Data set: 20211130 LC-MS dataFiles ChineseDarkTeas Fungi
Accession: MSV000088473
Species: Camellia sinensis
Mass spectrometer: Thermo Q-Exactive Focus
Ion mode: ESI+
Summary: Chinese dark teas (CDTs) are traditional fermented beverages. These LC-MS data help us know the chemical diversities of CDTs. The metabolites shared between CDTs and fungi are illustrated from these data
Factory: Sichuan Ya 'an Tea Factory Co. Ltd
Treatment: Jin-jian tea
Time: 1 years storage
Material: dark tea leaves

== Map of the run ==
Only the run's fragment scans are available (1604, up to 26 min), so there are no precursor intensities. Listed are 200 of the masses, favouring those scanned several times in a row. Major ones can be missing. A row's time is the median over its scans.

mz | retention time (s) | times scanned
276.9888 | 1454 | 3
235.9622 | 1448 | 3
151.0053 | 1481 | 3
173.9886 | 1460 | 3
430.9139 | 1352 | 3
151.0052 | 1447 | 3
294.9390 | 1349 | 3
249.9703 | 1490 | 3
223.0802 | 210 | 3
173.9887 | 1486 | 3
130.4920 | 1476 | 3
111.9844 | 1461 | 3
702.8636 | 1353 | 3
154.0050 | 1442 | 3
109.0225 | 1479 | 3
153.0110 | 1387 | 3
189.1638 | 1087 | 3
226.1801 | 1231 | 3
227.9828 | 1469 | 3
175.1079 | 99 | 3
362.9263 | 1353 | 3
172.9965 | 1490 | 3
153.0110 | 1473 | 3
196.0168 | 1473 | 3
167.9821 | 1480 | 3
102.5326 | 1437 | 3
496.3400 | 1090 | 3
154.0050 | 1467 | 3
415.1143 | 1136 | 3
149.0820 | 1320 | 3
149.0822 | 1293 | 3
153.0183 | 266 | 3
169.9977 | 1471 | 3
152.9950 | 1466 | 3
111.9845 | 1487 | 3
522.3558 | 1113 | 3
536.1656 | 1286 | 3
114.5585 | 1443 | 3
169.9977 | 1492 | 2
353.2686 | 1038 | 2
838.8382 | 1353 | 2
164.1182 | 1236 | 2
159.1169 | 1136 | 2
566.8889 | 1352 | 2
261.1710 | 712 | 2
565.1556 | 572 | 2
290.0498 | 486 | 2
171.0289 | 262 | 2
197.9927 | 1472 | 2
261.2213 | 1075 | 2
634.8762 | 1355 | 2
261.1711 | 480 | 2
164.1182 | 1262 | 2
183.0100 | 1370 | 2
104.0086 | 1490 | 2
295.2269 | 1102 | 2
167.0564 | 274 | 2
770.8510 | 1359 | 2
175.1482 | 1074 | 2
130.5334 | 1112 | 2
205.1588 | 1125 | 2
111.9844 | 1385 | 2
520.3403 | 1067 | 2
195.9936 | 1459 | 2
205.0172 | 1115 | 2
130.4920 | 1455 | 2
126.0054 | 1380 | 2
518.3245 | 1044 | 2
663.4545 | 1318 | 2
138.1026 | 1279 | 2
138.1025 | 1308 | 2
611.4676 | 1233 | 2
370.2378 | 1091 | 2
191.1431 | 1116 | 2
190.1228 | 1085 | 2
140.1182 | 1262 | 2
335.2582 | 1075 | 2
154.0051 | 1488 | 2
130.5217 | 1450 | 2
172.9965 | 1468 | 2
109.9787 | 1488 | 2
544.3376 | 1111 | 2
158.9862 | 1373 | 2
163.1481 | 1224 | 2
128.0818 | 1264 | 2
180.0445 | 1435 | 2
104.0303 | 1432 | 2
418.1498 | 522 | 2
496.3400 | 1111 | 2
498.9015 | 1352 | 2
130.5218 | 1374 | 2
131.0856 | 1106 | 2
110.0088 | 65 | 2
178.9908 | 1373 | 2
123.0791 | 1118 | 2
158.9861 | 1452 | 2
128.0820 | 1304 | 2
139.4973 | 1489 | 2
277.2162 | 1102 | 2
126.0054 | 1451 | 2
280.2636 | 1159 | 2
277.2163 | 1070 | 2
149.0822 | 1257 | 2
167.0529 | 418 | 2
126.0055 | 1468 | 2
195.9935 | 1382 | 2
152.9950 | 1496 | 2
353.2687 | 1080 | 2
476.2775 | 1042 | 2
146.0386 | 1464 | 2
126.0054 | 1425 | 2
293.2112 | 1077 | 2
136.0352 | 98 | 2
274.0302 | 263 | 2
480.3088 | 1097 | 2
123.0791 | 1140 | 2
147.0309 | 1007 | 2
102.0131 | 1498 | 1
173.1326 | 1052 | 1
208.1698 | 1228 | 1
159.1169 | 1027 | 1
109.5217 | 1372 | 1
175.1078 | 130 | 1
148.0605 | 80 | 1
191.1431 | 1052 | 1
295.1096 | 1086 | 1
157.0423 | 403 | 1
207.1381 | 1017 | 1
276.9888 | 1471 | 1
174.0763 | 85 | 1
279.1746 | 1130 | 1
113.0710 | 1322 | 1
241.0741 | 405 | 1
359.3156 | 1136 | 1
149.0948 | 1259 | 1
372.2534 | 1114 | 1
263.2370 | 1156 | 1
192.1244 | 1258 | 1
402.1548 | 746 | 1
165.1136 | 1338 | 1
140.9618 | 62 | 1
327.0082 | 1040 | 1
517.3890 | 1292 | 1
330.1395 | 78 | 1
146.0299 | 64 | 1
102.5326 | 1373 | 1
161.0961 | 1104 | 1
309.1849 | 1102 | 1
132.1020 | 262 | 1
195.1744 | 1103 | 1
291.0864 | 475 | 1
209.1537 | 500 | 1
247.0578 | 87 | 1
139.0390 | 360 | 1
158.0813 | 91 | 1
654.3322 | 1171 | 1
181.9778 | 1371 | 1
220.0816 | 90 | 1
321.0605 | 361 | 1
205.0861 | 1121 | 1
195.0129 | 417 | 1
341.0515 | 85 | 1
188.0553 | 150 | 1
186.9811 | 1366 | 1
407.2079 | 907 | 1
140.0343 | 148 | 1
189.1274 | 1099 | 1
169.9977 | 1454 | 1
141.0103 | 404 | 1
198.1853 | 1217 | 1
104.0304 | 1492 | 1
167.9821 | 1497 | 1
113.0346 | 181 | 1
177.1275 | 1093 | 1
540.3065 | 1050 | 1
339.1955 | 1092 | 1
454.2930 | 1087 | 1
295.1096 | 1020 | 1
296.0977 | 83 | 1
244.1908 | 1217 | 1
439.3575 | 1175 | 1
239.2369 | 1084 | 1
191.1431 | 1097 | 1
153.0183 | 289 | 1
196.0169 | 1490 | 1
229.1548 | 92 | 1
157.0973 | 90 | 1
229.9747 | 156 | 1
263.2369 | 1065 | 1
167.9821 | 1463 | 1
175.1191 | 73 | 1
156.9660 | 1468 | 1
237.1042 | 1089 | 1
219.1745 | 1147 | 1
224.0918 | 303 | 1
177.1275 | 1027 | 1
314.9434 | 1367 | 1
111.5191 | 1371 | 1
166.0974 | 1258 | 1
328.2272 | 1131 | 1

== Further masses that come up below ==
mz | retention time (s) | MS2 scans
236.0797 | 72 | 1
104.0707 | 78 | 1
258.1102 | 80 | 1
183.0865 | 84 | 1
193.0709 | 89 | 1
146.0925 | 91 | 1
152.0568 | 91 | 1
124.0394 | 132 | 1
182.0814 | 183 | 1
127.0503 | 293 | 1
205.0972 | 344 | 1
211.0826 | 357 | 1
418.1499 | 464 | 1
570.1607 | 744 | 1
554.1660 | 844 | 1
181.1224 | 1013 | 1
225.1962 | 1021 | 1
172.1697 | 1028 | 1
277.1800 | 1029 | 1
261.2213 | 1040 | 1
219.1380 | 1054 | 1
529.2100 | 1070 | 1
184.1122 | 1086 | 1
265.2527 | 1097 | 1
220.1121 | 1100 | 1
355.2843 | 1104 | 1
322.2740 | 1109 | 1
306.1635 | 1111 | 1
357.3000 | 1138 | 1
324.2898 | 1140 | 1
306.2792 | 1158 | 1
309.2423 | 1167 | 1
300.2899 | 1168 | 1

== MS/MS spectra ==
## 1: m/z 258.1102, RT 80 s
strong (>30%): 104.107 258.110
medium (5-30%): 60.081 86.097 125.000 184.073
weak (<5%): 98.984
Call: C8H20NO6P, seen as [M+H]+. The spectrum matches Glycero-3-phosphocholine, C[N+](C)(C)CCOP(=O)([O-])OCC(O)CO (MSI level 2).
Assigned peaks: 60.081 C3H10N+ | 86.097 C5H12N+ | 98.984 H4O4P+ | 104.107 C5H14NO+ | 125.000 C2H6O4P+ | 184.073 C5H15NO4P+ (C3H6O2 lost) | 258.110 precursor

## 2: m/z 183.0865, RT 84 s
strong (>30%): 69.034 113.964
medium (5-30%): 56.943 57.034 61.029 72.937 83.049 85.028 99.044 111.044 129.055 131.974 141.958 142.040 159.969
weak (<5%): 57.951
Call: [M+H]+ of C6H14O6; probably Mannitol, OCC(O)C(O)C(O)C(O)CO or a near isomer.
Assigned peaks: 57.034 C3H5O+ | 61.029 C2H5O2+ | 69.034 C4H5O+ | 83.049 C5H7O+ | 85.028 C4H5O2+ | 99.044 C5H7O2+ | 111.044 C6H7O2+ | 129.055 C6H9O3+ (3 H2O lost)

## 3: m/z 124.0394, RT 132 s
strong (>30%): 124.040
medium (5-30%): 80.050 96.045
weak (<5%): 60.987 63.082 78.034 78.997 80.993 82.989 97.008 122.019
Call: [M+H]+ of C6H5NO2, probably nicotinic acid, O=C(O)c1cccnc1.
Assigned peaks: 78.034 C5H4N+ (CH2O2 lost) | 80.050 C5H6N+ (CO2 lost) | 96.045 C5H6NO+ (CO lost) | 124.040 precursor
Possible structures for C6H5NO2 [M+H]+ (probability): 0.72 nicotinic acid, O=C(O)c1cccnc1 | 0.07 Isonicotinic acid, O=C(O)c1ccncc1 | 0.03 1,4-dihydrofuro[3,4-b]pyrrol-6-one, O=C1OCc2cc[nH]c21 | 0.18 something else

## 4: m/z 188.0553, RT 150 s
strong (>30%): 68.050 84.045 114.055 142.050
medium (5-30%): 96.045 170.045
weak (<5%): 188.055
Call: Tentatively 1-(carboxymethyl)-5-oxopyrrolidine-2-carboxylic acid, O=C(O)CN1C(=O)CCC1C(=O)O (C7H9NO5, [M+H]+).
Assigned peaks: 68.050 C4H6N+ | 84.045 C4H6NO+ | 96.045 C5H6NO+ (C2H4O4 lost) | 114.055 C5H8NO2+ (C2H2O3 lost) | 142.050 C6H8NO3+ (CH2O2 lost) | 170.045 C7H8NO4+ (H2O lost) | 188.055 precursor
Possible structures for C7H9NO5 [M+H]+ (probability): 0.51 1-(carboxymethyl)-5-oxopyrrolidine-2-carboxylic acid, O=C(O)CN1C(=O)CCC1C(=O)O | 0.04 O=C(O)C(=O)C1CNC(C(=O)O)C1 (in silico) | 0.45 something else

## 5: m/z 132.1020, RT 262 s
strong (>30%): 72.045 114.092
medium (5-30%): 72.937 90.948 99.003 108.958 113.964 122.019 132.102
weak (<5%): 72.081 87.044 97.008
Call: [M+H]+ of C6H13NO2; a weak lead is 4-hydroxy-N,N-dimethylbutanamide, CN(C)C(=O)CCCO or something close to it.
Assigned peaks: 72.045 C3H6NO+ (C3H8O lost) | 114.092 C6H12NO+ (H2O lost) | 132.102 precursor

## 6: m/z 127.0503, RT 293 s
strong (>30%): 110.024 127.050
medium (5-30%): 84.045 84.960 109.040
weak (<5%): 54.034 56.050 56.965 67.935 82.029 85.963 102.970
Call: [M+H]+, C5H6N2O2, Cc1c[nH]c(=O)[nH]c1=O, Thymine [level 2].
Assigned peaks: 54.034 C3H4N+ (C2H3NO2 lost) | 56.050 C3H6N+ (C2HNO2 lost) | 82.029 C4H4NO+ (CH3NO lost) | 84.045 C4H6NO+ (HNCO lost) | 109.040 C5H5N2O+ (H2O lost) | 110.024 C5H4NO2+ (NH3 lost) | 127.050 precursor

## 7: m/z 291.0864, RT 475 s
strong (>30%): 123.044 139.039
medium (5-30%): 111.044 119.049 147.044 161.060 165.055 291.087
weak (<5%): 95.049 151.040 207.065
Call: C15H14O6, seen as [M+H]+. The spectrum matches epicatechin, Oc1cc(O)c2c(c1)OC(c1ccc(O)c(O)c1)C(O)C2 (MSI level 2). The spectrum does not separate it from 3`,4,4`,5,7-Pentahydroxyflavan (Oc1cc(O)c2c(c1)OC(c1ccc(O)c(O)c1)CC2O).
Assigned peaks: 95.049 C6H7O+ | 111.044 C6H7O2+ | 119.049 C8H7O+ | 123.044 C7H7O2+ | 139.039 C7H7O3+ | 147.044 C9H7O2+ | 151.040 C8H7O3+ | 161.060 C10H9O2+ | 165.055 C9H9O3+ | 207.065 C11H11O4+ (C4H4O2 lost) | 291.087 precursor

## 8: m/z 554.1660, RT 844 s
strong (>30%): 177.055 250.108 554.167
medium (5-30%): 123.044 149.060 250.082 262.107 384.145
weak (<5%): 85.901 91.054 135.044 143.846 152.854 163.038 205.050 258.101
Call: Tentative: Purines I-IV gallate (C28H27NO11, [M+H]+), CCN1C(=O)CCC1c1c(O)cc(O)c2c1OC(c1ccc(O)c(O)c1)C(OC(=O)c1cc(O)c(O)c(O)c1)C2, or a close isomer.
Assigned peaks: 123.044 C7H7O2+ | 177.055 C10H9O3+ | 205.050 C11H9O4+ | 250.108 C13H16NO4+ | 262.107 C14H16NO4+ | 384.145 C21H22NO6+ | 554.167 precursor

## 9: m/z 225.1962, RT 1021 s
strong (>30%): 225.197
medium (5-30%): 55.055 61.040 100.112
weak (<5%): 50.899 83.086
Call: Tentatively Dicyclohexylurea, O=C(NC1CCCCC1)NC1CCCCC1 (C13H24N2O, [M+H]+).
Assigned peaks: 55.055 C4H7+ | 83.086 C6H11+ | 100.112 C6H14N+ | 225.197 precursor
Possible structures for C13H24N2O [M+H]+ (probability): 0.68 Dicyclohexylurea, O=C(NC1CCCCC1)NC1CCCCC1 | 0.06 1-cyclohexyl-3-(3-cyclopropylpropyl)urea, O=C(NCCCC1CC1)NC1CCCCC1 | 0.04 1-cyclohexyl-3-(cyclopentylmethyl)urea, O=C(NCC1CCCC1)NC1CCCCC1 | 0.22 something else

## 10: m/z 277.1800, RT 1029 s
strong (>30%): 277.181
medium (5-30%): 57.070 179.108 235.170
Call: [M+H]+ of C17H24O3; a weak lead is (2,6-ditert-butyl-4-formylphenyl) acetate, CC(=O)Oc1c(C(C)(C)C)cc(C=O)cc1C(C)(C)C or something close to it.
Assigned peaks: 57.070 C4H9+ | 179.108 C11H15O2+ (C6H10O lost) | 235.170 C15H23O2+ (C2H2O lost) | 277.181 precursor
Possible structures for C17H24O3 [M+H]+ (probability): 0.28 (2,6-ditert-butyl-4-formylphenyl) acetate, CC(=O)Oc1c(C(C)(C)C)cc(C=O)cc1C(C)(C)C | 0.05 (2,4-ditert-butyl-6-formylphenyl) acetate, CC(=O)Oc1c(C=O)cc(C(C)(C)C)cc1C(C)(C)C | 0.03 (3,6-ditert-butyl-2-formylphenyl) acetate, CC(=O)Oc1c(C(C)(C)C)ccc(C(C)(C)C)c1C=O | 0.03 CC(=O)OC=C1C=C(C(C)(C)C)C(=O)C(C(C)(C)C)=C1 | 0.61 something else

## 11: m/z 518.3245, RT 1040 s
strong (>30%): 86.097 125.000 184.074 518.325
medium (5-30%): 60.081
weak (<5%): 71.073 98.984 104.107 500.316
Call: Level 3: LPC 18:3 | C26H48NO7P | [M+H]+.
Assigned peaks: 60.081 C3H10N+ | 86.097 C5H12N+ | 98.984 H4O4P+ | 104.107 C5H14NO+ | 125.000 C2H6O4P+ | 184.074 C5H15NO4P+ | 518.325 precursor

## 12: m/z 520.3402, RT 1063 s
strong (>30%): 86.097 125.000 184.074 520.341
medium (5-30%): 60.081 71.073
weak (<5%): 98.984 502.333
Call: C26H50NO7P, seen as [M+H]+: LPC 18:2.
Assigned peaks: 86.097 C5H12N+ | 98.984 H4O4P+ | 125.000 C2H6O4P+ | 184.074 C5H15NO4P+ | 520.341 precursor

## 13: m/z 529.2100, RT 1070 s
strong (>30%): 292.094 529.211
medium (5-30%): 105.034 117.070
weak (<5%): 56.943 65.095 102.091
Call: Asperphenamate, O=C(NC(COC(=O)C(Cc1ccccc1)NC(=O)c1ccccc1)Cc1ccccc1)c1ccccc1; C32H30N2O4, [M+Na]+. No standard was run.
Assigned peaks: 102.091 C5H12NO+ | 105.034 C7H5O+ benzoyl | 117.070 C9H9+ | 292.094 C16H15NNaO3+ | 529.211 precursor
Possible structures for C32H30N2O4 [M+Na]+ (probability): 0.99 Asperphenamate, O=C(NC(COC(=O)C(Cc1ccccc1)NC(=O)c1ccccc1)Cc1ccccc1)c1ccccc1 | 0.01 something else

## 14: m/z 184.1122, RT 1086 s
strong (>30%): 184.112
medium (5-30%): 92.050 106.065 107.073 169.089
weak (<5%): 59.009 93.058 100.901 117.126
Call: [M+H]+ of C13H13N; a weak lead is 4-methyl-N-phenylaniline, Cc1ccc(Nc2ccccc2)cc1 or something close to it. Likely class: Benzene and substituted derivatives.
Assigned peaks: 92.050 C6H6N+ (C7H8 lost) | 93.058 C6H7N+• | 106.065 C7H8N+ (C6H6 lost) | 107.073 C7H9N+• | 169.089 C12H11N+• | 184.112 precursor

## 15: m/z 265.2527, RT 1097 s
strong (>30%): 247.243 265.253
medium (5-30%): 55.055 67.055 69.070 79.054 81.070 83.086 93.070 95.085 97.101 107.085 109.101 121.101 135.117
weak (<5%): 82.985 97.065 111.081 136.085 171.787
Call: FA 18:1, C18H34O2, [M+H-H2O]+ (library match).
Assigned peaks: 55.055 C4H7+ | 67.055 C5H7+ | 69.070 C5H9+ | 79.054 C6H7+ | 81.070 C6H9+ | 83.086 C6H11+ | 93.070 C7H9+ | 95.085 C7H11+ | 97.065 C6H9O+ | 97.101 C7H13+ | 107.085 C8H11+ | 109.101 C8H13+ | 111.081 C7H11O+ | 121.101 C9H13+ | 135.117 C10H15+ | 247.243 C18H31+ (H2O lost) | 265.253 precursor

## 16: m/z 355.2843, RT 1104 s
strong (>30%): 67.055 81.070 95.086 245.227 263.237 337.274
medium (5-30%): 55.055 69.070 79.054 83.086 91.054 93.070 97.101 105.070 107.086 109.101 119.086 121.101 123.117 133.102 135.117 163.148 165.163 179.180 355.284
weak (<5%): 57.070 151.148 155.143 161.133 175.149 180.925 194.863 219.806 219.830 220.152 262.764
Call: [M+H]+ of C21H38O4. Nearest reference: MG 18:2; the fit is partial.
Assigned peaks: 79.054 C6H7+ | 81.070 C6H9+ | 83.086 C6H11+ | 91.054 C7H7+ | 93.070 C7H9+ | 95.086 C7H11+ | 97.101 C7H13+ | 105.070 C8H9+ | 107.086 C8H11+ | 109.101 C8H13+ | 119.086 C9H11+ | 121.101 C9H13+ | 123.117 C9H15+ | 133.102 C10H13+ | 135.117 C10H15+ | 151.148 C11H19+ | 155.143 C10H19O+ | 161.133 C12H17+ | 163.148 C12H19+ | 165.163 C12H21+ | 175.149 C13H19+ | 179.180 C13H23+ | 245.227 C18H29+ | 263.237 C18H31O+ (C3H8O3 lost) | 337.274 C21H37O3+ (H2O lost) | 355.284 precursor

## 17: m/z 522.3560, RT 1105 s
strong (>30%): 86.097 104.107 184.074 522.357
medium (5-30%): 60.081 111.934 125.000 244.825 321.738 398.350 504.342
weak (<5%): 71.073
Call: Fragments are those of a lysophosphatidylcholine. Mass fits LPC 18:1, C26H52NO7P, as [M+H]+.
Assigned peaks: 60.081 C3H10N+ | 86.097 C5H12N+ | 104.107 C5H14NO+ | 125.000 C2H6O4P+ | 184.074 C5H15NO4P+ | 522.357 precursor

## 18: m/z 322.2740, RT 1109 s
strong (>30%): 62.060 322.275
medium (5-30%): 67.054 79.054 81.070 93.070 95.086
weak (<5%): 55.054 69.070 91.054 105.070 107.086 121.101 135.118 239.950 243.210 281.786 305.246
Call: A weak lead: NAE 18:3, C20H35NO2, [M+H]+.
Assigned peaks: 62.060 C2H8NO+ | 67.054 C5H7+ | 79.054 C6H7+ | 81.070 C6H9+ | 93.070 C7H9+ | 95.086 C7H11+ | 121.101 C9H13+ | 322.275 precursor

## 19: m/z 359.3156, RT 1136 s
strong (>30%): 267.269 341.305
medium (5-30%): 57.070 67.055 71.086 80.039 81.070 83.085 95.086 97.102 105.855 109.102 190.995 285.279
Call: Level 3: C21H42O4 | [M+H]+ | MG 18:0 or isomer.
Assigned peaks: 57.070 C4H9+ | 67.055 C5H7+ | 71.086 C5H11+ | 81.070 C6H9+ | 83.085 C6H11+ | 95.086 C7H11+ | 97.102 C7H13+ | 109.102 C8H13+ | 267.269 C18H35O+ (C3H8O3 lost) | 285.279 C18H37O2+ (C3H6O2 lost) | 341.305 C21H41O3+ (H2O lost)

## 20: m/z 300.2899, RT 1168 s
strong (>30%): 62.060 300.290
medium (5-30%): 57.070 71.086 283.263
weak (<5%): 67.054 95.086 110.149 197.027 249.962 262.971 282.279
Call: Putatively Palmitoylethanolamide (C18H37NO2, [M+H]+): CCCCCCCCCCCCCCCC(=O)NCCO Chain, branch and double-bond positions are not determined.
Assigned peaks: 57.070 C4H9+ | 62.060 C2H8NO+ | 67.054 C5H7+ | 71.086 C5H11+ | 95.086 C7H11+ | 282.279 C18H36NO+ (H2O lost) | 283.263 C18H35O2+ (NH3 lost) | 300.290 precursor

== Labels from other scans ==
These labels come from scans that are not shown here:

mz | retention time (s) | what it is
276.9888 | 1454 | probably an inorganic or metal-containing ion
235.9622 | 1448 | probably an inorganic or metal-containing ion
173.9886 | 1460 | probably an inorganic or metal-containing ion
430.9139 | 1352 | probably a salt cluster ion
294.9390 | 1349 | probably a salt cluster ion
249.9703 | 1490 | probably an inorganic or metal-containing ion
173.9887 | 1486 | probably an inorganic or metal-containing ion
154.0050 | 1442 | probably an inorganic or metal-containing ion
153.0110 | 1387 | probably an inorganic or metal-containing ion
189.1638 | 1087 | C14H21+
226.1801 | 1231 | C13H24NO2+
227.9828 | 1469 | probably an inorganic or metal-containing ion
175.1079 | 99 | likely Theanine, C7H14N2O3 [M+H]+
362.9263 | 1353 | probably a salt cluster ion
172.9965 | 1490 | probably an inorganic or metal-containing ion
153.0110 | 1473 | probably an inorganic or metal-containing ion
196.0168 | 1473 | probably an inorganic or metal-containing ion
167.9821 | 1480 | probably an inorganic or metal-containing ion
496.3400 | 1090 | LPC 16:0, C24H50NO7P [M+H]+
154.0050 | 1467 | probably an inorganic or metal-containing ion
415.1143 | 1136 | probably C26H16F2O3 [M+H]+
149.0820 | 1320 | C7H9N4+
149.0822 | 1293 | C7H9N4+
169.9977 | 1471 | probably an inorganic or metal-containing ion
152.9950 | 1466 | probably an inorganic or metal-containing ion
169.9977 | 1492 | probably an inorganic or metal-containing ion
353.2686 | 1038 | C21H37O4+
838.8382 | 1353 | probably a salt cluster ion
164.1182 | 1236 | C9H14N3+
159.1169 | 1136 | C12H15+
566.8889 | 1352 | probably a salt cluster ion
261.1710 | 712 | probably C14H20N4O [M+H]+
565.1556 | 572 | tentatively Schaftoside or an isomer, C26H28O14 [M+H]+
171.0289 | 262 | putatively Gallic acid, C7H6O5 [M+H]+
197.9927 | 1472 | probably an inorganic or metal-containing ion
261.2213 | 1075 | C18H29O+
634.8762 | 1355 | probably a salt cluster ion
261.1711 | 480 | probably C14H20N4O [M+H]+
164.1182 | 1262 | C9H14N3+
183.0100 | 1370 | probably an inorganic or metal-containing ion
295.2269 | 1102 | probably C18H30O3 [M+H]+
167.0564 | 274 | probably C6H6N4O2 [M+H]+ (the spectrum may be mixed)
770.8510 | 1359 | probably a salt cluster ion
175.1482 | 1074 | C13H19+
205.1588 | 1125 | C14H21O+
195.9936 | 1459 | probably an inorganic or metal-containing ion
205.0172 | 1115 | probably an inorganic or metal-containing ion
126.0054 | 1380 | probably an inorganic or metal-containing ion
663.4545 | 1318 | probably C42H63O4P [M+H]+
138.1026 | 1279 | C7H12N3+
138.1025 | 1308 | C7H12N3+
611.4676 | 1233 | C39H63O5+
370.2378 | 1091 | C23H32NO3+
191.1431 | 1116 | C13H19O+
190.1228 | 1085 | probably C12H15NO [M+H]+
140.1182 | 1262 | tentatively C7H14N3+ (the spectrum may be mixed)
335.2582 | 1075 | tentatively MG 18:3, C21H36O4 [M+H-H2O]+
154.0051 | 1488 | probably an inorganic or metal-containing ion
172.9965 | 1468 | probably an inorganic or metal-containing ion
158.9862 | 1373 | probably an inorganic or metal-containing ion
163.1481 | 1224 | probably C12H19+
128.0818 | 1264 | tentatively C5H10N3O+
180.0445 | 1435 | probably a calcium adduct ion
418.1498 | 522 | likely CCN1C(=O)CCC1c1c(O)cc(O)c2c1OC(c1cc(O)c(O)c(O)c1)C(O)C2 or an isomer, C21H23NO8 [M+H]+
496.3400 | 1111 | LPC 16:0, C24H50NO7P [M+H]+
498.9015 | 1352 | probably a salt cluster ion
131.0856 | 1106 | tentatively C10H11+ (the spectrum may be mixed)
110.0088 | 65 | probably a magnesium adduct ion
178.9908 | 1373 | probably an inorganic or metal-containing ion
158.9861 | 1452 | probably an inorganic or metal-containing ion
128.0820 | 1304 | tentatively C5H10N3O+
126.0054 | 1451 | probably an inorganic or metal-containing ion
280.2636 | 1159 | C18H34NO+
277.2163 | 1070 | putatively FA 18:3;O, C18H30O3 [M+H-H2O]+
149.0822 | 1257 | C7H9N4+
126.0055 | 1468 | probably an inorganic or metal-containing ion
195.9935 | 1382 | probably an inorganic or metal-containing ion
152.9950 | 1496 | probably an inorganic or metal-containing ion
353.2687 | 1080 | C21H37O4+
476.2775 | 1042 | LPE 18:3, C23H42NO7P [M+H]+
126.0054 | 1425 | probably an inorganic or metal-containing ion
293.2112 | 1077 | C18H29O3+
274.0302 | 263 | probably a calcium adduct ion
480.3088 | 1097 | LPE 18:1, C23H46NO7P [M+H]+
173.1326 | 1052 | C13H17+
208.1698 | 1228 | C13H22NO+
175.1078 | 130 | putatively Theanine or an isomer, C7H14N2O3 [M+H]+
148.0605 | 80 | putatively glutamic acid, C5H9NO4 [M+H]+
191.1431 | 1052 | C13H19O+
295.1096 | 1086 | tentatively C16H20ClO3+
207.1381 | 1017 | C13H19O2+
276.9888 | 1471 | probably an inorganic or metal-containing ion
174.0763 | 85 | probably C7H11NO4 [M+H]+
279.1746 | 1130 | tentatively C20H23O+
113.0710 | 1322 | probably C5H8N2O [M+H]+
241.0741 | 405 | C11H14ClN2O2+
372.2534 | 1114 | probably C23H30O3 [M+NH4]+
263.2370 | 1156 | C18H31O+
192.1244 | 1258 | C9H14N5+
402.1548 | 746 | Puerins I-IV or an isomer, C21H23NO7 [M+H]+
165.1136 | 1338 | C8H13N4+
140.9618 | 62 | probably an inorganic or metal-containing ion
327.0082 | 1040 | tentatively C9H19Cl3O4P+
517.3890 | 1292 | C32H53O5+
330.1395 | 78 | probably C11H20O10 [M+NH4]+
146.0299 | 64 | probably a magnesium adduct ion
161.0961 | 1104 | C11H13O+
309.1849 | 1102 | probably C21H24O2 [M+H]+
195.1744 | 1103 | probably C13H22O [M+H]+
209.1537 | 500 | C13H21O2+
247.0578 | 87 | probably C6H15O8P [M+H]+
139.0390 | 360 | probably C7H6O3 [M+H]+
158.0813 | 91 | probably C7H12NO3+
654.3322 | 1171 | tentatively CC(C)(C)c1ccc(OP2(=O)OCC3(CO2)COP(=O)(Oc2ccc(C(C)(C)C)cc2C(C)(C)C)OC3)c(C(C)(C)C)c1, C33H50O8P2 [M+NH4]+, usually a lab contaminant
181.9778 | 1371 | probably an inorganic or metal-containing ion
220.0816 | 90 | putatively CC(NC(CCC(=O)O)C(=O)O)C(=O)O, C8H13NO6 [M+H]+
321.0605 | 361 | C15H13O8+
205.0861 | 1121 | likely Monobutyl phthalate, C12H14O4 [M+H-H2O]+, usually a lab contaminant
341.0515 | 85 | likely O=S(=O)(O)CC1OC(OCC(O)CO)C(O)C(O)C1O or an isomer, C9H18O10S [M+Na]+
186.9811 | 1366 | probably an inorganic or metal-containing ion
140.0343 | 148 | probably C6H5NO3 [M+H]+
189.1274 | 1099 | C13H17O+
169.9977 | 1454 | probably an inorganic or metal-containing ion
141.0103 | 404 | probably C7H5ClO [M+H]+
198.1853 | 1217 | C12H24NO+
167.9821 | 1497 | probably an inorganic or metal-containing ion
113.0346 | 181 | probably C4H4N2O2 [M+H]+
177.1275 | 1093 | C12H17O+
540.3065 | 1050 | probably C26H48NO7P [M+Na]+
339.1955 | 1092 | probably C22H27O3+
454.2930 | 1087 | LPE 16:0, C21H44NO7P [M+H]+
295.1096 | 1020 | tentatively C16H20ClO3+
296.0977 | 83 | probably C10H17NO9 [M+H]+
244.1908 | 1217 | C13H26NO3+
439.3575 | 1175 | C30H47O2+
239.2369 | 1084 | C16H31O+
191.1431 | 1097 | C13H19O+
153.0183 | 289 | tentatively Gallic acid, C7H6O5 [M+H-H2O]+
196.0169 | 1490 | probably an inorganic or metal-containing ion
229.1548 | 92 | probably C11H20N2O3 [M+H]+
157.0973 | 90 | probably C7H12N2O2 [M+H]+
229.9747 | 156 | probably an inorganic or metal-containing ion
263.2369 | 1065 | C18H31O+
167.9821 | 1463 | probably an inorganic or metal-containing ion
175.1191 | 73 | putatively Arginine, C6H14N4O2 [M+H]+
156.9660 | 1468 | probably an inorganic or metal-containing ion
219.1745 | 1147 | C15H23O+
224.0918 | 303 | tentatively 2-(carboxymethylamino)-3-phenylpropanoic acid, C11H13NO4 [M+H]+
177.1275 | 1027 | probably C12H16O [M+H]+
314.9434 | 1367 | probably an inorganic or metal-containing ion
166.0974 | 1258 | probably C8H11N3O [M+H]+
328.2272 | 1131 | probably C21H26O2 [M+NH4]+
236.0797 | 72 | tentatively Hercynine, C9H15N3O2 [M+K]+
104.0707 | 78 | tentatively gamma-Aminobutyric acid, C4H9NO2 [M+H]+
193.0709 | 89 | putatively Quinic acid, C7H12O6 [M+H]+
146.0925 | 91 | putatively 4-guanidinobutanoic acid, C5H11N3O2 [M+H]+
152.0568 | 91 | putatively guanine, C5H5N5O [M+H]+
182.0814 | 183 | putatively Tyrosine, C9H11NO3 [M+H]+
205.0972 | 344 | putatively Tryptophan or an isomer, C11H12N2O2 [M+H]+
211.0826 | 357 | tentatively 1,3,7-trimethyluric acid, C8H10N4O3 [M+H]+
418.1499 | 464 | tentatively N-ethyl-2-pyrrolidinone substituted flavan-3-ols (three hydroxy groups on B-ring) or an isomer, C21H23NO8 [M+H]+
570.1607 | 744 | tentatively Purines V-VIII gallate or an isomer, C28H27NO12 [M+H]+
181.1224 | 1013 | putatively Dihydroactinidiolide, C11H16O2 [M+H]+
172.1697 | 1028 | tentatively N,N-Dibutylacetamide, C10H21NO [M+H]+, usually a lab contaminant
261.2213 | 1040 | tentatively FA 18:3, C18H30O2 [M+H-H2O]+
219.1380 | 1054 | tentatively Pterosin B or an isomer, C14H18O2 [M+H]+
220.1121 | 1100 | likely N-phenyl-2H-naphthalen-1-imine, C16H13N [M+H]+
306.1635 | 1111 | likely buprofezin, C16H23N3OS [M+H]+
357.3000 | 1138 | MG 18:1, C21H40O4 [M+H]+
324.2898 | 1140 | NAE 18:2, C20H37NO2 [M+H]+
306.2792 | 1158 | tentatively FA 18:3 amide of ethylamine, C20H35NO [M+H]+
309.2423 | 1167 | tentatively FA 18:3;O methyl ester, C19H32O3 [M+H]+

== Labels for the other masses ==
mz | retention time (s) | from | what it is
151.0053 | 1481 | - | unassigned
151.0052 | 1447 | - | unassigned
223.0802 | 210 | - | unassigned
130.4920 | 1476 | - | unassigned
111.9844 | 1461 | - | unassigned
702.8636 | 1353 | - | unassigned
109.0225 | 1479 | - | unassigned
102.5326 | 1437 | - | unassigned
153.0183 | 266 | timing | probably [M+H-H2O]+ of the molecule that gives 171.0289 (putatively Gallic acid)
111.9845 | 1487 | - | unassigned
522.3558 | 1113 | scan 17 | LPC 18:1, C26H52NO7P [M+H]+
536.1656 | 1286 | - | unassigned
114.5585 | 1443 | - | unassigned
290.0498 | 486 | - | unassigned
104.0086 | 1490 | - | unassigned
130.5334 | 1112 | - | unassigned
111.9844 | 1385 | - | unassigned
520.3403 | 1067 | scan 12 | putatively LPC 18:2, C26H50NO7P [M+H]+
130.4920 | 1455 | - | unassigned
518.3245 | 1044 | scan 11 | LPC 18:3, C26H48NO7P [M+H]+
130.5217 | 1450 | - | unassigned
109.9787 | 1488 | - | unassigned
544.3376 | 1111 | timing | probably [M+Na]+ of the molecule that gives 522.3558 (LPC 18:1)
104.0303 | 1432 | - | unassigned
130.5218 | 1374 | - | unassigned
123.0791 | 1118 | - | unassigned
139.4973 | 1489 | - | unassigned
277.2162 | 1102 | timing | probably [M+H-H2O]+ of the molecule that gives 295.2269 (C18H30O3)
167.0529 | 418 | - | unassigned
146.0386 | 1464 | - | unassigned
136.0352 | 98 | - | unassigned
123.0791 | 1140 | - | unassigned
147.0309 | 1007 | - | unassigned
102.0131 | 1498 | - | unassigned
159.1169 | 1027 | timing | probably [M+H-H2O]+ of the molecule that gives 177.1275 (C12H16O)
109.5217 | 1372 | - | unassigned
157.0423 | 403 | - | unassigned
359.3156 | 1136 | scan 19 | tentatively MG 18:0 or an isomer, C21H42O4 [M+H]+
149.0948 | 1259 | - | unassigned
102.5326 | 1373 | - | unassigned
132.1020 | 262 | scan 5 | tentatively 4-hydroxy-N,N-dimethylbutanamide or an isomer, C6H13NO2 [M+H]+
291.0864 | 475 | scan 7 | putatively epicatechin or an isomer, C15H14O6 [M+H]+
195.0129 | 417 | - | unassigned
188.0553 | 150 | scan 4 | tentatively 1-(carboxymethyl)-5-oxopyrrolidine-2-carboxylic acid, C7H9NO5 [M+H]+
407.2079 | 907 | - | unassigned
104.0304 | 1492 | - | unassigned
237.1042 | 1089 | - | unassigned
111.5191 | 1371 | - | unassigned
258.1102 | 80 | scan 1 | putatively Glycero-3-phosphocholine, C8H20NO6P [M+H]+
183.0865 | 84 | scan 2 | likely Mannitol or an isomer, C6H14O6 [M+H]+
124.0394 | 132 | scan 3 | likely nicotinic acid, C6H5NO2 [M+H]+
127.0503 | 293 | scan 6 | putatively Thymine, C5H6N2O2 [M+H]+
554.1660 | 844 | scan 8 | tentatively Purines I-IV gallate or an isomer, C28H27NO11 [M+H]+
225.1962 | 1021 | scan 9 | tentatively Dicyclohexylurea, C13H24N2O [M+H]+, usually a lab contaminant
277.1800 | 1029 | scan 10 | tentatively (2,6-ditert-butyl-4-formylphenyl) acetate or an isomer, C17H24O3 [M+H]+, usually a lab contaminant
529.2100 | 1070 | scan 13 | Asperphenamate, C32H30N2O4 [M+Na]+
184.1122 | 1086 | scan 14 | tentatively 4-methyl-N-phenylaniline or an isomer, C13H13N [M+H]+, usually a lab contaminant
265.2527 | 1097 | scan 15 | putatively FA 18:1, C18H34O2 [M+H-H2O]+
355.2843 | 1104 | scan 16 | tentatively MG 18:2 or an isomer, C21H38O4 [M+H]+
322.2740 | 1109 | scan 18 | tentatively NAE 18:3, C20H35NO2 [M+H]+
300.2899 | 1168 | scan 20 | putatively Palmitoylethanolamide or an isomer, C18H37NO2 [M+H]+

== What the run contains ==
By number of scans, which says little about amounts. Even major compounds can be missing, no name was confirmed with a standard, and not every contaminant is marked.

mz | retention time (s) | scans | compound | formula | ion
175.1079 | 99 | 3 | likely Theanine | C7H14N2O3 | [M+H]+
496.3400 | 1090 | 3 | LPC 16:0 | C24H50NO7P | [M+H]+
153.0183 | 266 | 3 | putatively Gallic acid | C7H6O5 | probably [M+H-H2O]+
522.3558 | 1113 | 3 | LPC 18:1 | C26H52NO7P | [M+H]+
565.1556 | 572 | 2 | tentatively Schaftoside or an isomer | C26H28O14 | [M+H]+
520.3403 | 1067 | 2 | putatively LPC 18:2 | C26H50NO7P | [M+H]+
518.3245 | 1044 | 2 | LPC 18:3 | C26H48NO7P | [M+H]+
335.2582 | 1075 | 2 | tentatively MG 18:3 | C21H36O4 | [M+H-H2O]+
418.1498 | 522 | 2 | likely CCN1C(=O)CCC1c1c(O)cc(O)c2c1OC(c1cc(O)c(O)c(O)c1)C(O)C2 or an isomer | C21H23NO8 | [M+H]+
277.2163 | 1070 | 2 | putatively FA 18:3;O | C18H30O3 | [M+H-H2O]+
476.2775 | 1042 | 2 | LPE 18:3 | C23H42NO7P | [M+H]+
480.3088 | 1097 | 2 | LPE 18:1 | C23H46NO7P | [M+H]+
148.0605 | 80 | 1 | putatively glutamic acid | C5H9NO4 | [M+H]+
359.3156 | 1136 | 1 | tentatively MG 18:0 or an isomer | C21H42O4 | [M+H]+
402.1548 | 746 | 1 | Puerins I-IV or an isomer | C21H23NO7 | [M+H]+
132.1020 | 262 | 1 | tentatively 4-hydroxy-N,N-dimethylbutanamide or an isomer | C6H13NO2 | [M+H]+
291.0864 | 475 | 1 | putatively epicatechin or an isomer | C15H14O6 | [M+H]+
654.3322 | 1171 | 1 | tentatively CC(C)(C)c1ccc(OP2(=O)OCC3(CO2)COP(=O)(Oc2ccc(C(C)(C)C)cc2C(C)(C)C)OC3)c(C(C)(C)C)c1, usually a lab contaminant | C33H50O8P2 | [M+NH4]+
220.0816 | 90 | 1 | putatively CC(NC(CCC(=O)O)C(=O)O)C(=O)O | C8H13NO6 | [M+H]+
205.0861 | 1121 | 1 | likely Monobutyl phthalate, usually a lab contaminant | C12H14O4 | [M+H-H2O]+
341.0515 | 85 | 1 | likely O=S(=O)(O)CC1OC(OCC(O)CO)C(O)C(O)C1O or an isomer | C9H18O10S | [M+Na]+
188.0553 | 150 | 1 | tentatively 1-(carboxymethyl)-5-oxopyrrolidine-2-carboxylic acid | C7H9NO5 | [M+H]+
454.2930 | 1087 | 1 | LPE 16:0 | C21H44NO7P | [M+H]+
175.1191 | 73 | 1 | putatively Arginine | C6H14N4O2 | [M+H]+
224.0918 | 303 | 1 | tentatively 2-(carboxymethylamino)-3-phenylpropanoic acid | C11H13NO4 | [M+H]+
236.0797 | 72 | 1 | tentatively Hercynine | C9H15N3O2 | [M+K]+
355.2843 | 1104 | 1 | tentatively MG 18:2 or an isomer | C21H38O4 | [M+H]+
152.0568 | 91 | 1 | putatively guanine | C5H5N5O | [M+H]+
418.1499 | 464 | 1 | tentatively N-ethyl-2-pyrrolidinone substituted flavan-3-ols (three hydroxy groups on B-ring) or an isomer | C21H23NO8 | [M+H]+
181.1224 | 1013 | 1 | putatively Dihydroactinidiolide | C11H16O2 | [M+H]+
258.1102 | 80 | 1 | putatively Glycero-3-phosphocholine | C8H20NO6P | [M+H]+
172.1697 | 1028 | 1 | tentatively N,N-Dibutylacetamide, usually a lab contaminant | C10H21NO | [M+H]+
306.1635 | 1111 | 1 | likely buprofezin | C16H23N3OS | [M+H]+
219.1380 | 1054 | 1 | tentatively Pterosin B or an isomer | C14H18O2 | [M+H]+
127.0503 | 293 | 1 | putatively Thymine | C5H6N2O2 | [M+H]+
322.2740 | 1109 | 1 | tentatively NAE 18:3 | C20H35NO2 | [M+H]+
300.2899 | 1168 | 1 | putatively Palmitoylethanolamide or an isomer | C18H37NO2 | [M+H]+
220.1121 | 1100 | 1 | likely N-phenyl-2H-naphthalen-1-imine | C16H13N | [M+H]+
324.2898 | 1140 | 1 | NAE 18:2 | C20H37NO2 | [M+H]+
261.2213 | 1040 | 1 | tentatively FA 18:3 | C18H30O2 | [M+H-H2O]+
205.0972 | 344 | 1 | putatively Tryptophan or an isomer | C11H12N2O2 | [M+H]+
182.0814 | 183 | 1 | putatively Tyrosine | C9H11NO3 | [M+H]+
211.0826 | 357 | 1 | tentatively 1,3,7-trimethyluric acid | C8H10N4O3 | [M+H]+
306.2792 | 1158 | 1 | tentatively FA 18:3 amide of ethylamine | C20H35NO | [M+H]+
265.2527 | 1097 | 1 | putatively FA 18:1 | C18H34O2 | [M+H-H2O]+
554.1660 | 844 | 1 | tentatively Purines I-IV gallate or an isomer | C28H27NO11 | [M+H]+
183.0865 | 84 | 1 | likely Mannitol or an isomer | C6H14O6 | [M+H]+
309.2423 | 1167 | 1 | tentatively FA 18:3;O methyl ester | C19H32O3 | [M+H]+
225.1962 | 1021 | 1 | tentatively Dicyclohexylurea, usually a lab contaminant | C13H24N2O | [M+H]+
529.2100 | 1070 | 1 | Asperphenamate | C32H30N2O4 | [M+Na]+
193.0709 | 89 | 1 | putatively Quinic acid | C7H12O6 | [M+H]+
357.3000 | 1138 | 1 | MG 18:1 | C21H40O4 | [M+H]+
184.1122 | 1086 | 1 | tentatively 4-methyl-N-phenylaniline or an isomer, usually a lab contaminant | C13H13N | [M+H]+
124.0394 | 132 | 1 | likely nicotinic acid | C6H5NO2 | [M+H]+
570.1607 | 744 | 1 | tentatively Purines V-VIII gallate or an isomer | C28H27NO12 | [M+H]+
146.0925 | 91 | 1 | putatively 4-guanidinobutanoic acid | C5H11N3O2 | [M+H]+
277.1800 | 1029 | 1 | tentatively (2,6-ditert-butyl-4-formylphenyl) acetate or an isomer, usually a lab contaminant | C17H24O3 | [M+H]+
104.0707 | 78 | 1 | tentatively gamma-Aminobutyric acid | C4H9NO2 | [M+H]+